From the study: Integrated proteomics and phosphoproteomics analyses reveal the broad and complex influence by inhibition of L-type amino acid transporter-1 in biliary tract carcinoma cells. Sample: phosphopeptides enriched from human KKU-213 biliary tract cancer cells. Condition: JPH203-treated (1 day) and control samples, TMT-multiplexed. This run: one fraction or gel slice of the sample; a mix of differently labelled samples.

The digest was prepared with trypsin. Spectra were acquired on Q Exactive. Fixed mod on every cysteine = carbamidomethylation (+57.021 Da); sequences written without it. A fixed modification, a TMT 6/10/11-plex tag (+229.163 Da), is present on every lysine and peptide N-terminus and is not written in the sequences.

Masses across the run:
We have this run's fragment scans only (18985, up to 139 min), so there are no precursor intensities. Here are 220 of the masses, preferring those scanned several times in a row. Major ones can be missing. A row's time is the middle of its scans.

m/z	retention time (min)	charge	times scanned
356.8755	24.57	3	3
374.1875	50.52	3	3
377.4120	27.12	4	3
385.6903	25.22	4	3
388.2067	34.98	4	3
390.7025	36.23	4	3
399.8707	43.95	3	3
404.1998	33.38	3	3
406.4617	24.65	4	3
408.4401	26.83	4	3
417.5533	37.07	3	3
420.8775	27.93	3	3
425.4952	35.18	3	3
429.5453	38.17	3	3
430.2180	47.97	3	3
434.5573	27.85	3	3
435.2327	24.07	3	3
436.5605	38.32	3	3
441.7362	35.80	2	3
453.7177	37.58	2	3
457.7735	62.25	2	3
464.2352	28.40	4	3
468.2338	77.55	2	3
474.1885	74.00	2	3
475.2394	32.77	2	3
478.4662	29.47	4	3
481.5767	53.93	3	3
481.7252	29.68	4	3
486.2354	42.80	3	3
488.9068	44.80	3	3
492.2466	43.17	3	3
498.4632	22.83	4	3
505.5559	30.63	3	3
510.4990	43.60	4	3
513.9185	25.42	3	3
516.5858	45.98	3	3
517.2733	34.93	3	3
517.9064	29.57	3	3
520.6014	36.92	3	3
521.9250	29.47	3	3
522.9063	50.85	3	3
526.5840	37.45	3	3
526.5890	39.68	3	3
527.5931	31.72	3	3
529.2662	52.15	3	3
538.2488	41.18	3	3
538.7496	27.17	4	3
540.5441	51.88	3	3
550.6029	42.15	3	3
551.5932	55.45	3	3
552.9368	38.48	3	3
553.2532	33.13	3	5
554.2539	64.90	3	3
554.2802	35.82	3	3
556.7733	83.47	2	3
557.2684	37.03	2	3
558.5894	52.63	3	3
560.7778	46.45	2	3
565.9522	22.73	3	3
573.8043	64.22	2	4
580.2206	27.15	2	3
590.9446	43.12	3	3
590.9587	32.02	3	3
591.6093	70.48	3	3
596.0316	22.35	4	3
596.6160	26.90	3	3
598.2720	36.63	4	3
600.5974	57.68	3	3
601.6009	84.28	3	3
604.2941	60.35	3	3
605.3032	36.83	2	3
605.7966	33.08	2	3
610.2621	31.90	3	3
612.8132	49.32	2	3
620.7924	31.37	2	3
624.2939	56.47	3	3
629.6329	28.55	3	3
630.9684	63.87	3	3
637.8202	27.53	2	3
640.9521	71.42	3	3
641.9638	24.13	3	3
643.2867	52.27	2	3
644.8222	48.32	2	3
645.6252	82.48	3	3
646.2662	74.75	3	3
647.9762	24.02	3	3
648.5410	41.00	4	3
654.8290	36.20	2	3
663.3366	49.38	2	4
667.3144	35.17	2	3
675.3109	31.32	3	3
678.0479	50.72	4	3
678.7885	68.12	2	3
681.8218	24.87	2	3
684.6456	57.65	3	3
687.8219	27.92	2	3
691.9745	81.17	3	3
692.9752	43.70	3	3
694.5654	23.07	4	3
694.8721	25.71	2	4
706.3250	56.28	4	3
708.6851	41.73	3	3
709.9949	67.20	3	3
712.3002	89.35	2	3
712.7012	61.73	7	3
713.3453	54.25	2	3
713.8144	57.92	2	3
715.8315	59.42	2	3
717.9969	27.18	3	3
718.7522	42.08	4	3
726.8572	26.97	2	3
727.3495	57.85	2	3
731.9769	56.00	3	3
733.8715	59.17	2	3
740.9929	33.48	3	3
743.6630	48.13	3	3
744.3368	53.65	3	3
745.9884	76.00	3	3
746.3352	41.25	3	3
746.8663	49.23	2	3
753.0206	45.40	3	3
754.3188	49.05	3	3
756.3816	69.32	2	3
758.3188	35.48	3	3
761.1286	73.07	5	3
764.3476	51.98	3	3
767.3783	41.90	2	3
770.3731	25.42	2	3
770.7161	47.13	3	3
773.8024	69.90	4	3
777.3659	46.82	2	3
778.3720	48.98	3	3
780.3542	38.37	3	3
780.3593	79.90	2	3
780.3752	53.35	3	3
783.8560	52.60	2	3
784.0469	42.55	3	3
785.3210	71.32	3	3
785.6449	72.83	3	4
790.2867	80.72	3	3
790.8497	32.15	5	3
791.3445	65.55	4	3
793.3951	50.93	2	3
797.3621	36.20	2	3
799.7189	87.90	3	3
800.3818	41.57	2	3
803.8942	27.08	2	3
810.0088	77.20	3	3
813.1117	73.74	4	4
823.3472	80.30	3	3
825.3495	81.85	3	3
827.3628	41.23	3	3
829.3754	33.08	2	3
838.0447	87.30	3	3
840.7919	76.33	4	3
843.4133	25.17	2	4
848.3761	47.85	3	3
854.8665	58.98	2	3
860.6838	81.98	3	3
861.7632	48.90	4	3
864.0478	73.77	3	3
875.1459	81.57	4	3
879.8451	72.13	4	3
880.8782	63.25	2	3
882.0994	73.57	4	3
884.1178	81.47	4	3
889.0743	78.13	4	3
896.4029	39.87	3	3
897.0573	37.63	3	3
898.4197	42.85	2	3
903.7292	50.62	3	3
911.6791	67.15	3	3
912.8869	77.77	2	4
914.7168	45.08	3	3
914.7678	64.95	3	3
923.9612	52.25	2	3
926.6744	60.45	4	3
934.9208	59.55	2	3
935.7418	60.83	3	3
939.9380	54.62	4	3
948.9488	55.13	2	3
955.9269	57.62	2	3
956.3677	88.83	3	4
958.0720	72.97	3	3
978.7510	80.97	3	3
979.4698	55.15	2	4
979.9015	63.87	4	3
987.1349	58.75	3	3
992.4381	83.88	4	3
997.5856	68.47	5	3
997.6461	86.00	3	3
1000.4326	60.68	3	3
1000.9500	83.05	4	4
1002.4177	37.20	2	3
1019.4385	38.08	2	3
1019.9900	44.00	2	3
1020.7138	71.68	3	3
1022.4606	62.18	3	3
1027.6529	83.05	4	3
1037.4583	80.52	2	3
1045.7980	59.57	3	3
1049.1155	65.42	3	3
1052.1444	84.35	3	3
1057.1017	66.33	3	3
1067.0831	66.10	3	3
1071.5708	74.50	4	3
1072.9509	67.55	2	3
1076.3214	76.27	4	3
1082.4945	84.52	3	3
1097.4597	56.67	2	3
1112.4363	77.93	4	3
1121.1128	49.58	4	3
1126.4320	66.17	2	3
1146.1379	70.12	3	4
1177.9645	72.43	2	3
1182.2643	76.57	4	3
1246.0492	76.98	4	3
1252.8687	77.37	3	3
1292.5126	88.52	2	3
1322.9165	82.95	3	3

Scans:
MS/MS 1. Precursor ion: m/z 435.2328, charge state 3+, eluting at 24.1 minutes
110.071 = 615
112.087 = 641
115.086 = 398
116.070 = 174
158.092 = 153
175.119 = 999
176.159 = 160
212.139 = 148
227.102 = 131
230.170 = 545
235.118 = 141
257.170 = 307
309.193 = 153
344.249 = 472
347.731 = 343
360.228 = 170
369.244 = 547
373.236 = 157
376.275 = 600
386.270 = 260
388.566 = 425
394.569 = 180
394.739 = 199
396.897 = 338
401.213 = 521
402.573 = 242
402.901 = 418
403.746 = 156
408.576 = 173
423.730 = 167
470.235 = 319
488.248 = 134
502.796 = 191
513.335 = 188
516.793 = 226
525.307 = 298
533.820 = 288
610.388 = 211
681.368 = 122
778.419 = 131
Annotation: y1 at 175.119, imm(R-NH3) at 112.087, tag ion at 230.170, y3 at 401.213, y4-H3PO4 at 470.235, b1 at 386.270, precursor-H3PO4+++ at 402.573, b4-NH3++ at 360.228, y1-NH3 at 158.092
Match: RPPRS[+79.9663]PER [very high, 99%]
Protein: Isoform 2 of NHS-like protein 3 (NHSL3, Q9P206-2) (or a close relative)

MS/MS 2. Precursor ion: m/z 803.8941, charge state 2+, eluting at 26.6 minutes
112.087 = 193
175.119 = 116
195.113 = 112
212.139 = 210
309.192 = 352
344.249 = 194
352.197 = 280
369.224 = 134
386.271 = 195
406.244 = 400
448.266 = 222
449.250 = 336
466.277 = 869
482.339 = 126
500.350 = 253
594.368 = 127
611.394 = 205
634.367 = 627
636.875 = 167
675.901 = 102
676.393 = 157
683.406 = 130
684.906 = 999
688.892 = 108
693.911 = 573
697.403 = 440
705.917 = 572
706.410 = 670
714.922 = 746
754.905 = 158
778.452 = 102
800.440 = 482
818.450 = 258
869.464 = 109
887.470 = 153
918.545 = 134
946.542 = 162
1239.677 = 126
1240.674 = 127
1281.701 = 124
Annotation: y4 at 466.277, y6 at 634.367, y8-H3PO4 at 800.440, y4-NH3 at 449.250, y3-NH3 at 352.197, y4-H2O at 448.266, b3-H3PO4 at 611.394, b1 at 386.271, imm(R-NH3) at 112.087, precursor-H3PO4++ at 754.905, y3 at 369.224, y1 at 175.119
Match: RRS[+79.9663]PS[+79.9663]PAPPPR [very high, 99%]
Protein: Serine/arginine repetitive matrix protein 1 (SRRM1, Q8IYB3)

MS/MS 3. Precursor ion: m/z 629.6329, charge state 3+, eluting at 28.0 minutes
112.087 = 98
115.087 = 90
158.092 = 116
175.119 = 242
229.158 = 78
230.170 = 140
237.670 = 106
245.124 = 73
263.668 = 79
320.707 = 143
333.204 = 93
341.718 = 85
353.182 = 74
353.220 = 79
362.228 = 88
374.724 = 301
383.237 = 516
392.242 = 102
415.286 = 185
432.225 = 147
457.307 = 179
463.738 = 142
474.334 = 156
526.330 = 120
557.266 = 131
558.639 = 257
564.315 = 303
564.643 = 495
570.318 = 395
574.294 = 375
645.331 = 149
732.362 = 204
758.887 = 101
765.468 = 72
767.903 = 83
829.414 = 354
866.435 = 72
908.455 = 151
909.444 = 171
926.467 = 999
Annotation: y9 at 926.467, y5 at 574.294, y8 at 829.414, y1 at 175.119, y7 at 732.362, b2 at 457.307, y9-NH3 at 909.444, y9-H2O at 908.455, y6 at 645.331, b5-H3PO4++ at 432.225, y9++ at 463.738, tag ion at 230.170, y5-NH3 at 557.266, b3-H3PO4 at 526.330, y1-NH3 at 158.092, imm(R-NH3) at 112.087, b4-H3PO4++ at 341.718, b3-H3PO4++ at 263.668, b2++ at 229.158, internal PPSA at 353.182, y2-NH3 at 245.124
Match: ARS[+79.9663]RT[+79.9663]PPSAPSQSR [very high, 99%]
Protein: Serine/arginine repetitive matrix protein 2 (SRRM2, Q9UQ35)

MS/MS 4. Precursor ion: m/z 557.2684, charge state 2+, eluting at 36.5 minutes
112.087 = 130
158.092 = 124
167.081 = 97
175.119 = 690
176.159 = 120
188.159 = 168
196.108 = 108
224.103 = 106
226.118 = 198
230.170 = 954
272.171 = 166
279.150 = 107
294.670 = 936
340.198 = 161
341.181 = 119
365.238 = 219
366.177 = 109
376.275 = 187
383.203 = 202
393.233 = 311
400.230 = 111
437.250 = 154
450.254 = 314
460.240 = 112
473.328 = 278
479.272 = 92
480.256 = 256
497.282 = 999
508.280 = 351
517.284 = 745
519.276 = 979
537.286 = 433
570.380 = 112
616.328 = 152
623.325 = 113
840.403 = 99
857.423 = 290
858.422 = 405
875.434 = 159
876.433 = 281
Annotation: y4 at 497.282, b3-H3PO4 at 519.276, tag ion at 230.170, y1 at 175.119, precursor-H3PO4++ at 508.280, b2 at 450.254, b1 at 393.233, y4-NH3 at 480.256, a1 at 365.238, y3-NH3 at 383.203, internal PQ at 226.118, b4-H3PO4 at 616.328, imm(R-NH3) at 112.087, y1-NH3 at 158.092, y6-H3PO4 at 623.325, y3 at 400.230, y4-H2O at 479.272
Match: YGS[+79.9663]PPQR [very high, 99%]
Protein: Protein CASC3 (CASC3, O15234)

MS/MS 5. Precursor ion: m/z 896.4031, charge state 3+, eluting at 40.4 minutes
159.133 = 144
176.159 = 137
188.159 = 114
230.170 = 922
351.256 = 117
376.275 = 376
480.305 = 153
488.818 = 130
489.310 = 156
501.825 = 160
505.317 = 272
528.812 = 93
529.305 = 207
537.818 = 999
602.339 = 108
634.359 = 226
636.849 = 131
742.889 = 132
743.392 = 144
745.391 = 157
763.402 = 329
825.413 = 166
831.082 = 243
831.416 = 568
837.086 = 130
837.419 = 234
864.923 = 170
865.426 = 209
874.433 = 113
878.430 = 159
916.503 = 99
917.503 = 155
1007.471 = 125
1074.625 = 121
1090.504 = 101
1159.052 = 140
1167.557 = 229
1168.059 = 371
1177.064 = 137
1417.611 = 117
Annotation: b5++ at 537.818, tag ion at 230.170, y1 at 376.275, y4 at 763.402, y2 at 505.317, y3 at 634.359, b5-NH3++ at 529.305, y5 at 878.430, y4-H2O at 745.391, b4++ at 480.305, b7-H3PO4++ at 636.849, y6 at 1007.471, b5 at 1074.625, b6++ at 602.339, y7-H3PO4 at 1090.504, b5-H2O++ at 528.812
Match: KRSEDES[+79.9663]ET[+79.9663]EDEEEK [very high, 99%]
Protein: DNA replication licensing factor MCM3 (MCM3, P25205)

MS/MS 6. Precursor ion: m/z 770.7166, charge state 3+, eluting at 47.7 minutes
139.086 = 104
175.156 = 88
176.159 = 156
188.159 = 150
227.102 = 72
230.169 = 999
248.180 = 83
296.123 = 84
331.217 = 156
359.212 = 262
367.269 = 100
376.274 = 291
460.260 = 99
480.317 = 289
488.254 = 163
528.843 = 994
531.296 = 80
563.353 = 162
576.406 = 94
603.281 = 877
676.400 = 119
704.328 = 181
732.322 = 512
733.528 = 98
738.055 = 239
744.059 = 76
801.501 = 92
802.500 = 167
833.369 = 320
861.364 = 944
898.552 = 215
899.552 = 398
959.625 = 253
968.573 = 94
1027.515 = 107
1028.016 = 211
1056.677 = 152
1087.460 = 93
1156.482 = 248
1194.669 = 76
Annotation: tag ion at 230.169, y5++ at 528.843, b5 at 861.364, b3 at 603.281, b4 at 732.322, a5 at 833.369, y1 at 376.274, y4++ at 480.317, b1 at 359.212, y4 at 959.625, b8-H3PO4 at 1156.482, precursor-H3PO4+++ at 738.055, a4 at 704.328, b2 at 488.254, y6-H3PO4++ at 563.353, a1 at 331.217, y5 at 1056.677, y8-H3PO4++ at 676.400, y2++ at 367.269, a2 at 460.260, y2 at 733.528, b7 at 1087.460, internal EP at 227.102
Match: EEDEEPES[+79.9663]PPEKK [very high, 99%]
Protein: Nuclear ubiquitous casein and cyclin-dependent kinase substrate 1 (NUCKS1, Q9H1E3)

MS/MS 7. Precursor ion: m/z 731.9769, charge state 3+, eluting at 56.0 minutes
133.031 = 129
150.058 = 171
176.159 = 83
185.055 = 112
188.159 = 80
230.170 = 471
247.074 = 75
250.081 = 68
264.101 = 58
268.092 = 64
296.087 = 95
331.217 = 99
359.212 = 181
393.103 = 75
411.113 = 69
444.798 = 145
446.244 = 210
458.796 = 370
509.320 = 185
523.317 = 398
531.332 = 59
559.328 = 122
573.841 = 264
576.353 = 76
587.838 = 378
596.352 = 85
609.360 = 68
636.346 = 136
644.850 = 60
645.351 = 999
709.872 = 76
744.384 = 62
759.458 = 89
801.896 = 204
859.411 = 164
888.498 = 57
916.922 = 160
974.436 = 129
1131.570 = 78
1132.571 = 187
Annotation: b7++ at 645.351, tag ion at 230.170, b5++ at 523.317, b6++ at 587.838, b4++ at 458.796, b2 at 446.244, b10-H3PO4++ at 801.896, b1 at 359.212, y1 at 150.058, b11-H3PO4++ at 859.411, b12-H3PO4++ at 916.922, b7-H2O++ at 636.346, b3 at 559.328, a1 at 331.217, b8++ at 709.872, y2-NH3 at 247.074, b9-H3PO4++ at 744.384, a3 at 531.332, y2 at 264.101
Match: ESLKEEDES[+79.9663]DDDNM [very high, 99%]
Protein: Proteasome subunit alpha type-3 (PSMA3, P25788)

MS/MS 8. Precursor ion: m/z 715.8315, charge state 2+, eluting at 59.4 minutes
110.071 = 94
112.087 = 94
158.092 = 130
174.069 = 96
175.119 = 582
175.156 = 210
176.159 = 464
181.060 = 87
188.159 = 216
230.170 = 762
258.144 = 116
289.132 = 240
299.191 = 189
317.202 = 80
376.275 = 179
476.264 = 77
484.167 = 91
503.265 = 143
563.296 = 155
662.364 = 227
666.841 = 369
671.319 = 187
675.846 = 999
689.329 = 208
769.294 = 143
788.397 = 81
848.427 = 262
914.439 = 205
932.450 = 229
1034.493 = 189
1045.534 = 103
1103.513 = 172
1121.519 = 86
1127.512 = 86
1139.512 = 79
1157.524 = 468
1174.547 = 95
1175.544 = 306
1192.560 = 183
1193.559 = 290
Annotation: tag ion at 230.170, y1 at 175.119, precursor-H3PO4++ at 666.841, y8 at 848.427, y2-NH3 at 289.132, y6 at 662.364, b8-H3PO4 at 914.439, y10 at 1034.493, b5-H3PO4 at 671.319, y5 at 563.296, b5 at 769.294, y1-NH3 at 158.092, internal SGL at 258.144, imm(R-NH3) at 112.087, y4 at 476.264
Match: S[+79.9663]GEGEVSGLMR [very high, 99%]
Protein: Transcription intermediary factor 1-beta (TRIM28, Q13263)

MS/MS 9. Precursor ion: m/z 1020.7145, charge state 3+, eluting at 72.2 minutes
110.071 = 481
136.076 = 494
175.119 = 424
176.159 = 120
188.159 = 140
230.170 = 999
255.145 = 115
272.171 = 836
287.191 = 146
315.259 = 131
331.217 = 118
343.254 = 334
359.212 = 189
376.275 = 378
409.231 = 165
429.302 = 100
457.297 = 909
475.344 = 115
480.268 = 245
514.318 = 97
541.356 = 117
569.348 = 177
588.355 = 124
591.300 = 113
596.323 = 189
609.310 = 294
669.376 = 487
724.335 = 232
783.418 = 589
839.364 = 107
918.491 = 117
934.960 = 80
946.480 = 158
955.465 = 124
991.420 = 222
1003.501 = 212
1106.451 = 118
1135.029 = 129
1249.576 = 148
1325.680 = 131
Annotation: tag ion at 230.170, b2 at 457.297, y2 at 272.171, b5 at 783.418, imm(Y) at 136.076, b4 at 669.376, imm(H) at 110.071, y1 at 175.119, b1 at 343.254, y5 at 609.310, y4 at 480.268, y6 at 724.335, b7 at 1003.501, y3 at 409.231, b6 at 946.480, b9 at 1249.576, a1 at 315.259, a6 at 918.491, y2-NH3 at 255.145, y5-H2O at 591.300, y7 at 839.364, a2 at 429.302
Match: INPDNYGMDLNS[+79.9663]DDS[+79.9663]T[+79.9663]DDEAHPR [high, 90%]
Protein: Inner centromere protein (INCENP, Q9NQS7)

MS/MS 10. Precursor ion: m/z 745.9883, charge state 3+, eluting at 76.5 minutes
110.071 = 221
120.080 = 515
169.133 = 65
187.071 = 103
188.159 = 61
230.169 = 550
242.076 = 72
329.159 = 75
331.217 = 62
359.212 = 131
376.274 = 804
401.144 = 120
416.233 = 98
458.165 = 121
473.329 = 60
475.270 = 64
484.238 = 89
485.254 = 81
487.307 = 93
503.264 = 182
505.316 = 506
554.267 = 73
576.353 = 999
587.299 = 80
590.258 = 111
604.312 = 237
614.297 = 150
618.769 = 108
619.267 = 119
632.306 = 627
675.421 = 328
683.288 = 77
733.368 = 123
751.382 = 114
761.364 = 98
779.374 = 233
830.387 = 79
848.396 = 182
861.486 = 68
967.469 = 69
Annotation: y3 at 576.353, y1 at 376.274, b4 at 632.306, tag ion at 230.169, imm(F) at 120.080, y2 at 505.316, y4 at 675.421, a4 at 604.312, b5 at 779.374, b6-H3PO4 at 848.396, b3 at 503.264, b4-H2O at 614.297, b1 at 359.212, a5 at 751.382, internal GE at 187.071, b2 at 416.233, b5-H2O at 761.364, y2-H2O at 487.307, b3-H2O at 485.254, y6 at 861.486, a3 at 475.270, a1 at 331.217
Match: EGSEFS[+79.9663]FS[+79.9663]DGEVAEK [very high, 99%]
Protein: Serine/threonine-protein kinase RIO2 (RIOK2, Q9BVS4)

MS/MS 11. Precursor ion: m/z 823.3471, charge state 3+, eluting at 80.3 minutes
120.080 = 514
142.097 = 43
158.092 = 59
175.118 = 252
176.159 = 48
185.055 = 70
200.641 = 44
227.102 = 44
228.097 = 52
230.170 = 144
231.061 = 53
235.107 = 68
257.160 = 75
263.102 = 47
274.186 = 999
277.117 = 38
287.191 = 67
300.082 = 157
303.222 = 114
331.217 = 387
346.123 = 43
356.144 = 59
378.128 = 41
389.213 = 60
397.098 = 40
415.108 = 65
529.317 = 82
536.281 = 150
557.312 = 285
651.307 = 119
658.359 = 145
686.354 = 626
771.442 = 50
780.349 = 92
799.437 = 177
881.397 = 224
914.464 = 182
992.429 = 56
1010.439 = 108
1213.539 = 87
Annotation: y2 at 274.186, b4 at 686.354, imm(F) at 120.080, b1 at 331.217, b3 at 557.312, y1 at 175.118, y7 at 881.397, b6 at 914.464, b5 at 799.437, y4 at 536.281, a4 at 658.359, tag ion at 230.170, y5 at 651.307, a1 at 303.222, y8 at 1010.439, y6 at 780.349, b9-H3PO4 at 1213.539, a3 at 529.317, y2-NH3 at 257.160, internal DF-CO at 235.107, y3 at 389.213, internal PEE at 356.144, y1-NH3 at 158.092, y8-H2O at 992.429, internal DD at 231.061, a5 at 771.442, internal DF at 263.102, internal PE at 227.102, internal TED at 346.123, internal DFD at 378.128, internal FE at 277.117
Match: TPEELDDS[+79.9663]DFETEDFDVR [very high, 99%]
Protein: Catenin alpha-1 (CTNNA1, P35221)

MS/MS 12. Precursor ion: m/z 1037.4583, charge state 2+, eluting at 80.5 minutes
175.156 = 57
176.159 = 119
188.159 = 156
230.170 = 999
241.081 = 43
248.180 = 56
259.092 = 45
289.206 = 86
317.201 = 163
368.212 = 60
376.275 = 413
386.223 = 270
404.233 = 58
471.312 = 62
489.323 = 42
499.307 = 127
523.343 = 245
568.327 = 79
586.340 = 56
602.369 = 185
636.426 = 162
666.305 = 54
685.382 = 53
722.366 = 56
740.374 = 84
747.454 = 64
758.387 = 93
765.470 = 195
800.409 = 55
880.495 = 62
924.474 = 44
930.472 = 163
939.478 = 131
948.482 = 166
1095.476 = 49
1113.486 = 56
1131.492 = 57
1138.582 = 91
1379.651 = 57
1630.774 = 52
Annotation: tag ion at 230.170, y1 at 376.275, b2-H3PO4 at 386.223, y2 at 523.343, y4 at 765.470, b1 at 317.201, y3 at 636.426, b3-H3PO4 at 499.307, y7 at 1138.582, a1 at 289.206, y4-H2O at 747.454, y5 at 880.495, y10-H3PO4 at 1379.651, b4-H3PO4 at 666.305
Match: SS[+79.9663]LS[+79.9663]GDEEDELFK [very high, 98%]
Protein: FK506-binding protein 15 (FKBP15, Q5T1M5)

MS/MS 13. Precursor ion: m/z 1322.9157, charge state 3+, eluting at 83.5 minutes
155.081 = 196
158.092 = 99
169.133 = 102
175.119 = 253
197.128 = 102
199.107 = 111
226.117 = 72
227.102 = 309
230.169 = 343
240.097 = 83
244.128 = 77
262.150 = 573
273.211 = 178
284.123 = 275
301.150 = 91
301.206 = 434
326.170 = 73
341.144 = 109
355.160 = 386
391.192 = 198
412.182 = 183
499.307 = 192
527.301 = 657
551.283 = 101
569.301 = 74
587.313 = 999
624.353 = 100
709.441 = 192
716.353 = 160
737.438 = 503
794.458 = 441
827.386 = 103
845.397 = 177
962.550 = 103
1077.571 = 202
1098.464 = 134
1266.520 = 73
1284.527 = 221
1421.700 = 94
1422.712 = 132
Annotation: y5 at 587.313, b3 at 527.301, y2 at 262.150, b5 at 737.438, b6 at 794.458, b1 at 301.206, internal PEQ at 355.160, tag ion at 230.169, internal PE at 227.102, internal PAD at 284.123, y1 at 175.119, b9 at 1077.571, y3 at 391.192, internal GP at 155.081, a3 at 499.307, a5 at 709.441, internal PADQ at 412.182, a1 at 273.211, y7 at 845.397, y6 at 716.353, b12 isotope at 1422.712, internal PE-CO at 199.107, internal GPAD at 341.144, y7-H2O at 827.386, b8 at 962.550, internal PV-CO at 169.133, internal PV at 197.128, internal PLGPAD at 551.283, b4 at 624.353, y1-NH3 at 158.092, b12 at 1421.700, y5-H2O at 569.301, internal EPV at 326.170, internal GPA at 226.117
Match: APEPLGPADQSELGPEQLEAEVGES[+79.9663]S[+79.9663]DEEPVESR [low, 60%]; or APEPLGPADQS[+79.9663]ELGPEQLEAEVGES[+79.9663]SDEEPVESR [very low, 15%]; or APEPLGPADQS[+79.9663]ELGPEQLEAEVGESS[+79.9663]DEEPVESR [very low, 15%]
Protein: Caveolae-associated protein 3 (CAVIN3, Q969G5)

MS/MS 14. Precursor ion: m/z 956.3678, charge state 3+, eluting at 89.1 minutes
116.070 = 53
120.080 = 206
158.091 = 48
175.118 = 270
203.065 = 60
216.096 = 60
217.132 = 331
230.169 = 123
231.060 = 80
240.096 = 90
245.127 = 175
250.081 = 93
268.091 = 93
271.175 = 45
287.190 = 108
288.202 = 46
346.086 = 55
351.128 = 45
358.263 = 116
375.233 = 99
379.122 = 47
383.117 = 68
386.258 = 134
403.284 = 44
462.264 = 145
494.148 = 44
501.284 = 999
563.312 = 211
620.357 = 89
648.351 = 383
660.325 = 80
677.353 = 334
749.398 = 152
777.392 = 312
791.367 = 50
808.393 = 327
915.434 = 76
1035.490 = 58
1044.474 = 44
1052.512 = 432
Annotation: b3 at 501.284, y9 at 1052.512, b4 at 648.351, y6 at 677.353, internal PF-CO at 217.132, y7 at 808.393, b5 at 777.392, y1 at 175.118, y5 at 563.312, imm(F) at 120.080, internal PF at 245.127, a5 at 749.398, y4 at 462.264, b2 at 386.258, tag ion at 230.169, a2 at 358.263, b1 at 287.190, y3 at 375.233, a4 at 620.357, y6-NH3 at 660.325, internal DD at 231.060, internal DD-CO at 203.065, internal NT at 216.096, y9-NH3 at 1035.490, internal DDD at 346.086, y7-NH3 at 791.367, y1-NH3 at 158.091, y2 at 288.202, y2-NH3 at 271.175
Match: GVDFES[+79.9663]S[+79.9663]EDDDDDPFMNTSSLR [very high, 99%]
Protein: Double-strand break repair protein MRE11 (MRE11, P49959)

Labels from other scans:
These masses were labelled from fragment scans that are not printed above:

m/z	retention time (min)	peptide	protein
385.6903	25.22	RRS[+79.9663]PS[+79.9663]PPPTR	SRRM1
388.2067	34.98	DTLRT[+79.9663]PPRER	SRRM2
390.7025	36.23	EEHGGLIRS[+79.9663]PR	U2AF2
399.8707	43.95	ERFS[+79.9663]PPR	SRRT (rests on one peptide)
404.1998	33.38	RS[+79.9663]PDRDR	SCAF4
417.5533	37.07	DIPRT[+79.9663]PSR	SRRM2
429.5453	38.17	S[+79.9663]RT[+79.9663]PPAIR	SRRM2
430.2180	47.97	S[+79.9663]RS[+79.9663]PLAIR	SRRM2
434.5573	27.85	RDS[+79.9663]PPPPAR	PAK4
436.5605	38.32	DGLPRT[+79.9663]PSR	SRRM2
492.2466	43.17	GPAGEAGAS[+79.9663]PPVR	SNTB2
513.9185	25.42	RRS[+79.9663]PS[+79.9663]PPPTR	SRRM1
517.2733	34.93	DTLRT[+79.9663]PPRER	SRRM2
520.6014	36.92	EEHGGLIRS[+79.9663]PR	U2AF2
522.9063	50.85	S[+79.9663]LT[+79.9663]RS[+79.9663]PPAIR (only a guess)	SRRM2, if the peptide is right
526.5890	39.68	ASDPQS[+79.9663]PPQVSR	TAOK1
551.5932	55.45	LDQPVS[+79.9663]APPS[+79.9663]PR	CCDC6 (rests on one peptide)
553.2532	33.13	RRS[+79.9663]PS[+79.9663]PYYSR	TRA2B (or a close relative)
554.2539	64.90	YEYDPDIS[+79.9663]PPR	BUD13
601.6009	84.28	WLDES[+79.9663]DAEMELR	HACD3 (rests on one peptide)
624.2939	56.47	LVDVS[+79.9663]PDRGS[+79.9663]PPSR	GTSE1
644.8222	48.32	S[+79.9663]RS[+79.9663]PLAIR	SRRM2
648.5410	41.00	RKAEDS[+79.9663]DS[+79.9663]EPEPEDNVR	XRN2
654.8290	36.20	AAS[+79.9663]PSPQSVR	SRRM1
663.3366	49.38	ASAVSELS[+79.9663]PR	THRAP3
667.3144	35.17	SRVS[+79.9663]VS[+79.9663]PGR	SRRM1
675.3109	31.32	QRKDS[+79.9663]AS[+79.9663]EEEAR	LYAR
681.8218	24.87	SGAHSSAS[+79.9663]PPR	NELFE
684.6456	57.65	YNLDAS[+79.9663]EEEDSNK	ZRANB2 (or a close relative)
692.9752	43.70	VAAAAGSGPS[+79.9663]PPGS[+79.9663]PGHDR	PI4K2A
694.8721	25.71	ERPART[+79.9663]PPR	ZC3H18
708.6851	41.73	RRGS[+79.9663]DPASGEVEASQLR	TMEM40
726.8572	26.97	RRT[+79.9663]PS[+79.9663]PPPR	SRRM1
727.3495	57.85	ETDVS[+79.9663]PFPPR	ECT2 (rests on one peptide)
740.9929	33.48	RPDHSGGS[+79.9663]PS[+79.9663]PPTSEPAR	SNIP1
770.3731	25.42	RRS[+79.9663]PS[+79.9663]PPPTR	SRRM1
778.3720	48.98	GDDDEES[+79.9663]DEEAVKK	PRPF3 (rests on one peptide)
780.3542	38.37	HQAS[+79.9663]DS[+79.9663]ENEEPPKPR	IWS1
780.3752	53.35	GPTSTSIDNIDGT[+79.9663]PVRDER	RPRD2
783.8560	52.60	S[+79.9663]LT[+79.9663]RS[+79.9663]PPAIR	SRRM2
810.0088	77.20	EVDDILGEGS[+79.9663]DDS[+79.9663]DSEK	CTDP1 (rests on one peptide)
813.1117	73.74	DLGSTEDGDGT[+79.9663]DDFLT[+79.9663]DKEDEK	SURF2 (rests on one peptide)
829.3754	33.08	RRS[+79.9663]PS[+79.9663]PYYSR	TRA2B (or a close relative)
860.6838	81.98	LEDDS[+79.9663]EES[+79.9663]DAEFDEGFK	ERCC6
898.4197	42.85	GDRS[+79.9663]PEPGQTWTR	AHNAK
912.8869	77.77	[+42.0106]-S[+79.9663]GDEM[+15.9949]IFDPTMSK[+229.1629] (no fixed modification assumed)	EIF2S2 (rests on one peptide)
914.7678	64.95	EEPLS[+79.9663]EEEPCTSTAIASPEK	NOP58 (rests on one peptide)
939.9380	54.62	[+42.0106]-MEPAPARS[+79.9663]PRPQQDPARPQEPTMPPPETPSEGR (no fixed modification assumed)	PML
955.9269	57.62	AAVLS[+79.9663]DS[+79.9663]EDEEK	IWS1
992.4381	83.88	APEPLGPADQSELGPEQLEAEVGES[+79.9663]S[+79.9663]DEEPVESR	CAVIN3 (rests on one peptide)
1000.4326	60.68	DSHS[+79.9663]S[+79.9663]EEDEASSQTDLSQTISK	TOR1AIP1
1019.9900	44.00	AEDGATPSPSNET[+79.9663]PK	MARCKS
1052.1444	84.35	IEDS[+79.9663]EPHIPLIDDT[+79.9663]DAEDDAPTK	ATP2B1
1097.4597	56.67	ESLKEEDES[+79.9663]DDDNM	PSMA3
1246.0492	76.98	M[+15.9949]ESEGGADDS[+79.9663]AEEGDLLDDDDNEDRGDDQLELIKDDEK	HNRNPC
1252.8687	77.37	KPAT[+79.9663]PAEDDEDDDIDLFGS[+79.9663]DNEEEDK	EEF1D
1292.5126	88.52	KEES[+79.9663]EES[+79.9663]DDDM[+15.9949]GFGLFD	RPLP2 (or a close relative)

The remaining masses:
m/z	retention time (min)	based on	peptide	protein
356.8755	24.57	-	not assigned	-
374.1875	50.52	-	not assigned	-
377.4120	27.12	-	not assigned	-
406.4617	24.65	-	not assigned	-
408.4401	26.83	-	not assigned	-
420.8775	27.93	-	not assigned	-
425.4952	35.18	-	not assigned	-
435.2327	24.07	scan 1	RPPRS[+79.9663]PER	NHSL3 (or a close relative)
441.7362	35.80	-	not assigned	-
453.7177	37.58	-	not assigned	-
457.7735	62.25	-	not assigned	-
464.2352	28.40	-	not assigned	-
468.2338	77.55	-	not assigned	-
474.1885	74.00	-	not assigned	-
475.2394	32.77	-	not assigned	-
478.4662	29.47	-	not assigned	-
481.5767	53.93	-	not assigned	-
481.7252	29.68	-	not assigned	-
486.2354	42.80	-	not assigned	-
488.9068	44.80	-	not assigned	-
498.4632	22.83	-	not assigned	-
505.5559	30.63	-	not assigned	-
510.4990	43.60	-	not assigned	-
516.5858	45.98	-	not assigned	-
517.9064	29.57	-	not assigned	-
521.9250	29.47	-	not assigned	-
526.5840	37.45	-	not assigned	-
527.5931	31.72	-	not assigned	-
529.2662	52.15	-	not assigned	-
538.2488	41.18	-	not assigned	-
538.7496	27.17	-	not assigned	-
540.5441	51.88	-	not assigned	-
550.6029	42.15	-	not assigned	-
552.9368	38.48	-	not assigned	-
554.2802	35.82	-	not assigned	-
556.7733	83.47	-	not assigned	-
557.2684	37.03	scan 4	YGS[+79.9663]PPQR	CASC3
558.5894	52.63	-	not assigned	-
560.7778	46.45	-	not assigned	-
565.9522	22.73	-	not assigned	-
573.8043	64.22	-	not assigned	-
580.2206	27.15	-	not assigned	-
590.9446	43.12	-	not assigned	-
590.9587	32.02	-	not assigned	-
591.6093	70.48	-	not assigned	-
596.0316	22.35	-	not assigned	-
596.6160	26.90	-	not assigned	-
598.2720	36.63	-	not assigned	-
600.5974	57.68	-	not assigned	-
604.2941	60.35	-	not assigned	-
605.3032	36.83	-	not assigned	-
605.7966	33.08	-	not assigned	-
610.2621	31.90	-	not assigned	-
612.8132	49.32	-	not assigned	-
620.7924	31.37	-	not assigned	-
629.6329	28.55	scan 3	ARS[+79.9663]RT[+79.9663]PPSAPSQSR	SRRM2
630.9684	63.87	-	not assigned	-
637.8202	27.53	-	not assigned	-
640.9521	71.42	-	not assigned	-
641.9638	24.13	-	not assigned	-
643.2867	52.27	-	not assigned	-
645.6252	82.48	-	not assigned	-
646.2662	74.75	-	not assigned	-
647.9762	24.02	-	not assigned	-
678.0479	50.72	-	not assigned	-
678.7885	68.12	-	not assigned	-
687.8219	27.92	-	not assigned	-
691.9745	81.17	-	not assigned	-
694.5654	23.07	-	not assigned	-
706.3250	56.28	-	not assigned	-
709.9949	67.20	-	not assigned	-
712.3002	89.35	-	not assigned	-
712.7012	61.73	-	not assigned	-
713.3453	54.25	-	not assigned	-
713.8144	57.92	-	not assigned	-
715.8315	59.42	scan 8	S[+79.9663]GEGEVSGLMR	TRIM28
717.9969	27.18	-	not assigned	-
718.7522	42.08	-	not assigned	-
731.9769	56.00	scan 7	ESLKEEDES[+79.9663]DDDNM	PSMA3
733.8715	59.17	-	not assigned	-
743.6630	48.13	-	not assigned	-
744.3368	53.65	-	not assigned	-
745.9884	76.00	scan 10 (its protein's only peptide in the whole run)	EGSEFS[+79.9663]FS[+79.9663]DGEVAEK	RIOK2 (rests on one peptide)
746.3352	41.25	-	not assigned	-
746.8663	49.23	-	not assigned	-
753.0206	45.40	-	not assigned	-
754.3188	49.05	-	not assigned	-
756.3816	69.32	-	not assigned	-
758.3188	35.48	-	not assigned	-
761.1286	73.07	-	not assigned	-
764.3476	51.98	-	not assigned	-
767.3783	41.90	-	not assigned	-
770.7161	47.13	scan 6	EEDEEPES[+79.9663]PPEKK	NUCKS1
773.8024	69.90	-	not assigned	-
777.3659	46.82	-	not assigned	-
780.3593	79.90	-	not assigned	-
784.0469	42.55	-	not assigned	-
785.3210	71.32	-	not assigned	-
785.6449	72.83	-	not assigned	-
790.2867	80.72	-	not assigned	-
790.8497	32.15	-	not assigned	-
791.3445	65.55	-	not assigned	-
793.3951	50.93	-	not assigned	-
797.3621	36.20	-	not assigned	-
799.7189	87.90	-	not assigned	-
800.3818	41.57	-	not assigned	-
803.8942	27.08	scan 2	RRS[+79.9663]PS[+79.9663]PAPPPR	SRRM1
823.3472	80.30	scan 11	TPEELDDS[+79.9663]DFETEDFDVR	CTNNA1
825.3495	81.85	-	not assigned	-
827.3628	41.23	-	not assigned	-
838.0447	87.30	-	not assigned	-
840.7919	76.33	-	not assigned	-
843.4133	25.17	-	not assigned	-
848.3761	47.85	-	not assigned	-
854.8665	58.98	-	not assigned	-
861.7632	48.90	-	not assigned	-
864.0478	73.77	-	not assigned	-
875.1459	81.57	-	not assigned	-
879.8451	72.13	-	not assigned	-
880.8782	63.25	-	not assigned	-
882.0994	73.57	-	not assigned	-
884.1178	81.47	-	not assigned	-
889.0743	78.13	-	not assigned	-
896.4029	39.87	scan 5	KRSEDES[+79.9663]ET[+79.9663]EDEEEK	MCM3
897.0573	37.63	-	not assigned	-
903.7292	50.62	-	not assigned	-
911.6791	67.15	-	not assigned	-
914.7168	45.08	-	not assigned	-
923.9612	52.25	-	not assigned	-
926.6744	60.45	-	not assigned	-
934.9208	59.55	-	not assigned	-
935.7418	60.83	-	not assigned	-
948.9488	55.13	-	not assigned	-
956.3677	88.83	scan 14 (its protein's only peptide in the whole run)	GVDFES[+79.9663]S[+79.9663]EDDDDDPFMNTSSLR	MRE11 (rests on one peptide)
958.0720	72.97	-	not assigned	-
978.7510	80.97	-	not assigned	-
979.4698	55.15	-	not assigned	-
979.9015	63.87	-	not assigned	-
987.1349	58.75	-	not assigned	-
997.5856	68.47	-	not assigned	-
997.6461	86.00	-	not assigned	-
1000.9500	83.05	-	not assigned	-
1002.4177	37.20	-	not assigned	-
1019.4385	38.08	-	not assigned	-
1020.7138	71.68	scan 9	INPDNYGMDLNS[+79.9663]DDS[+79.9663]T[+79.9663]DDEAHPR	INCENP
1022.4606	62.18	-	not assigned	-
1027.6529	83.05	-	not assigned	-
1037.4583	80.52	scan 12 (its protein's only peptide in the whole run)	SS[+79.9663]LS[+79.9663]GDEEDELFK	FKBP15 (rests on one peptide)
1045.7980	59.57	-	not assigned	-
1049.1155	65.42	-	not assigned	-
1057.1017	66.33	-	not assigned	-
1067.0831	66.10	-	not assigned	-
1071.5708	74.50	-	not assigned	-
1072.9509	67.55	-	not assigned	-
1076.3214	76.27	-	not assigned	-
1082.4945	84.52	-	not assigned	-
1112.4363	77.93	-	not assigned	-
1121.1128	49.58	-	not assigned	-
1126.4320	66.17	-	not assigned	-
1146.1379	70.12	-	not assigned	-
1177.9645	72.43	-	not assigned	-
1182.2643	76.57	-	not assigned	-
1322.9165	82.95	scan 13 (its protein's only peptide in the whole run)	APEPLGPADQSELGPEQLEAEVGES[+79.9663]S[+79.9663]DEEPVESR (site uncertain)	CAVIN3 (rests on one peptide)

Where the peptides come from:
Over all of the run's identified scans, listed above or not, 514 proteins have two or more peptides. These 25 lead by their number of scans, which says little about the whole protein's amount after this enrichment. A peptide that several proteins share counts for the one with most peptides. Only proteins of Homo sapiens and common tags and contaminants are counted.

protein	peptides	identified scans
Serine/arginine repetitive matrix protein 2 (SRRM2, Q9UQ35)	63	218
Serine/arginine repetitive matrix protein 1 (SRRM1, Q8IYB3)	21	108
RNA-binding motif protein, X chromosome (RBMX, P38159)	13	67
DNA replication licensing factor MCM3 (MCM3, P25205)	3	48
Neuroblast differentiation-associated protein AHNAK (AHNAK, Q09666)	11	45
Lamina-associated polypeptide 2, isoforms beta/gamma (TMPO, P42167)	9	43
17S U2 SnRNP complex component HTATSF1 (HTATSF1, O43719)	10	40
Heterogeneous nuclear ribonucleoprotein U (HNRNPU, Q00839)	6	38
Bcl-2-associated transcription factor 1 (BCLAF1, Q9NYF8)	15	37
Heat shock protein HSP 90-alpha (HSP90AA1, P07900)	5	32
Zinc finger CCCH domain-containing protein 13 (ZC3H13, Q5T200)	18	31
Nuclear ubiquitous casein and cyclin-dependent kinase substrate 1 (NUCKS1, Q9H1E3)	9	29
Myristoylated alanine-rich C-kinase substrate (MARCKS, P29966)	5	29
Proliferation marker protein Ki-67 (MKI67, P46013)	11	28
Myosin-9 (MYH9, P35579)	6	27
Plakophilin-2 (PKP2, Q99959)	7	25
Catenin delta-1 (CTNND1, O60716)	7	24
Nucleolin (NCL, P19338)	7	24
Coiled-coil domain-containing protein 86 (CCDC86, Q9H6F5)	8	23
Nucleophosmin (NPM1, P06748)	8	23
RNA-binding protein 15 (RBM15, Q96T37)	9	22
Protein PML (PML, P29590)	8	22
Protein IWS1 homolog (IWS1, Q96ST2)	7	22
Keratin, type II cytoskeletal 8 (KRT8, P05787)	5	22
RNA-binding protein 12B (RBM12B, Q8IXT5)	9	21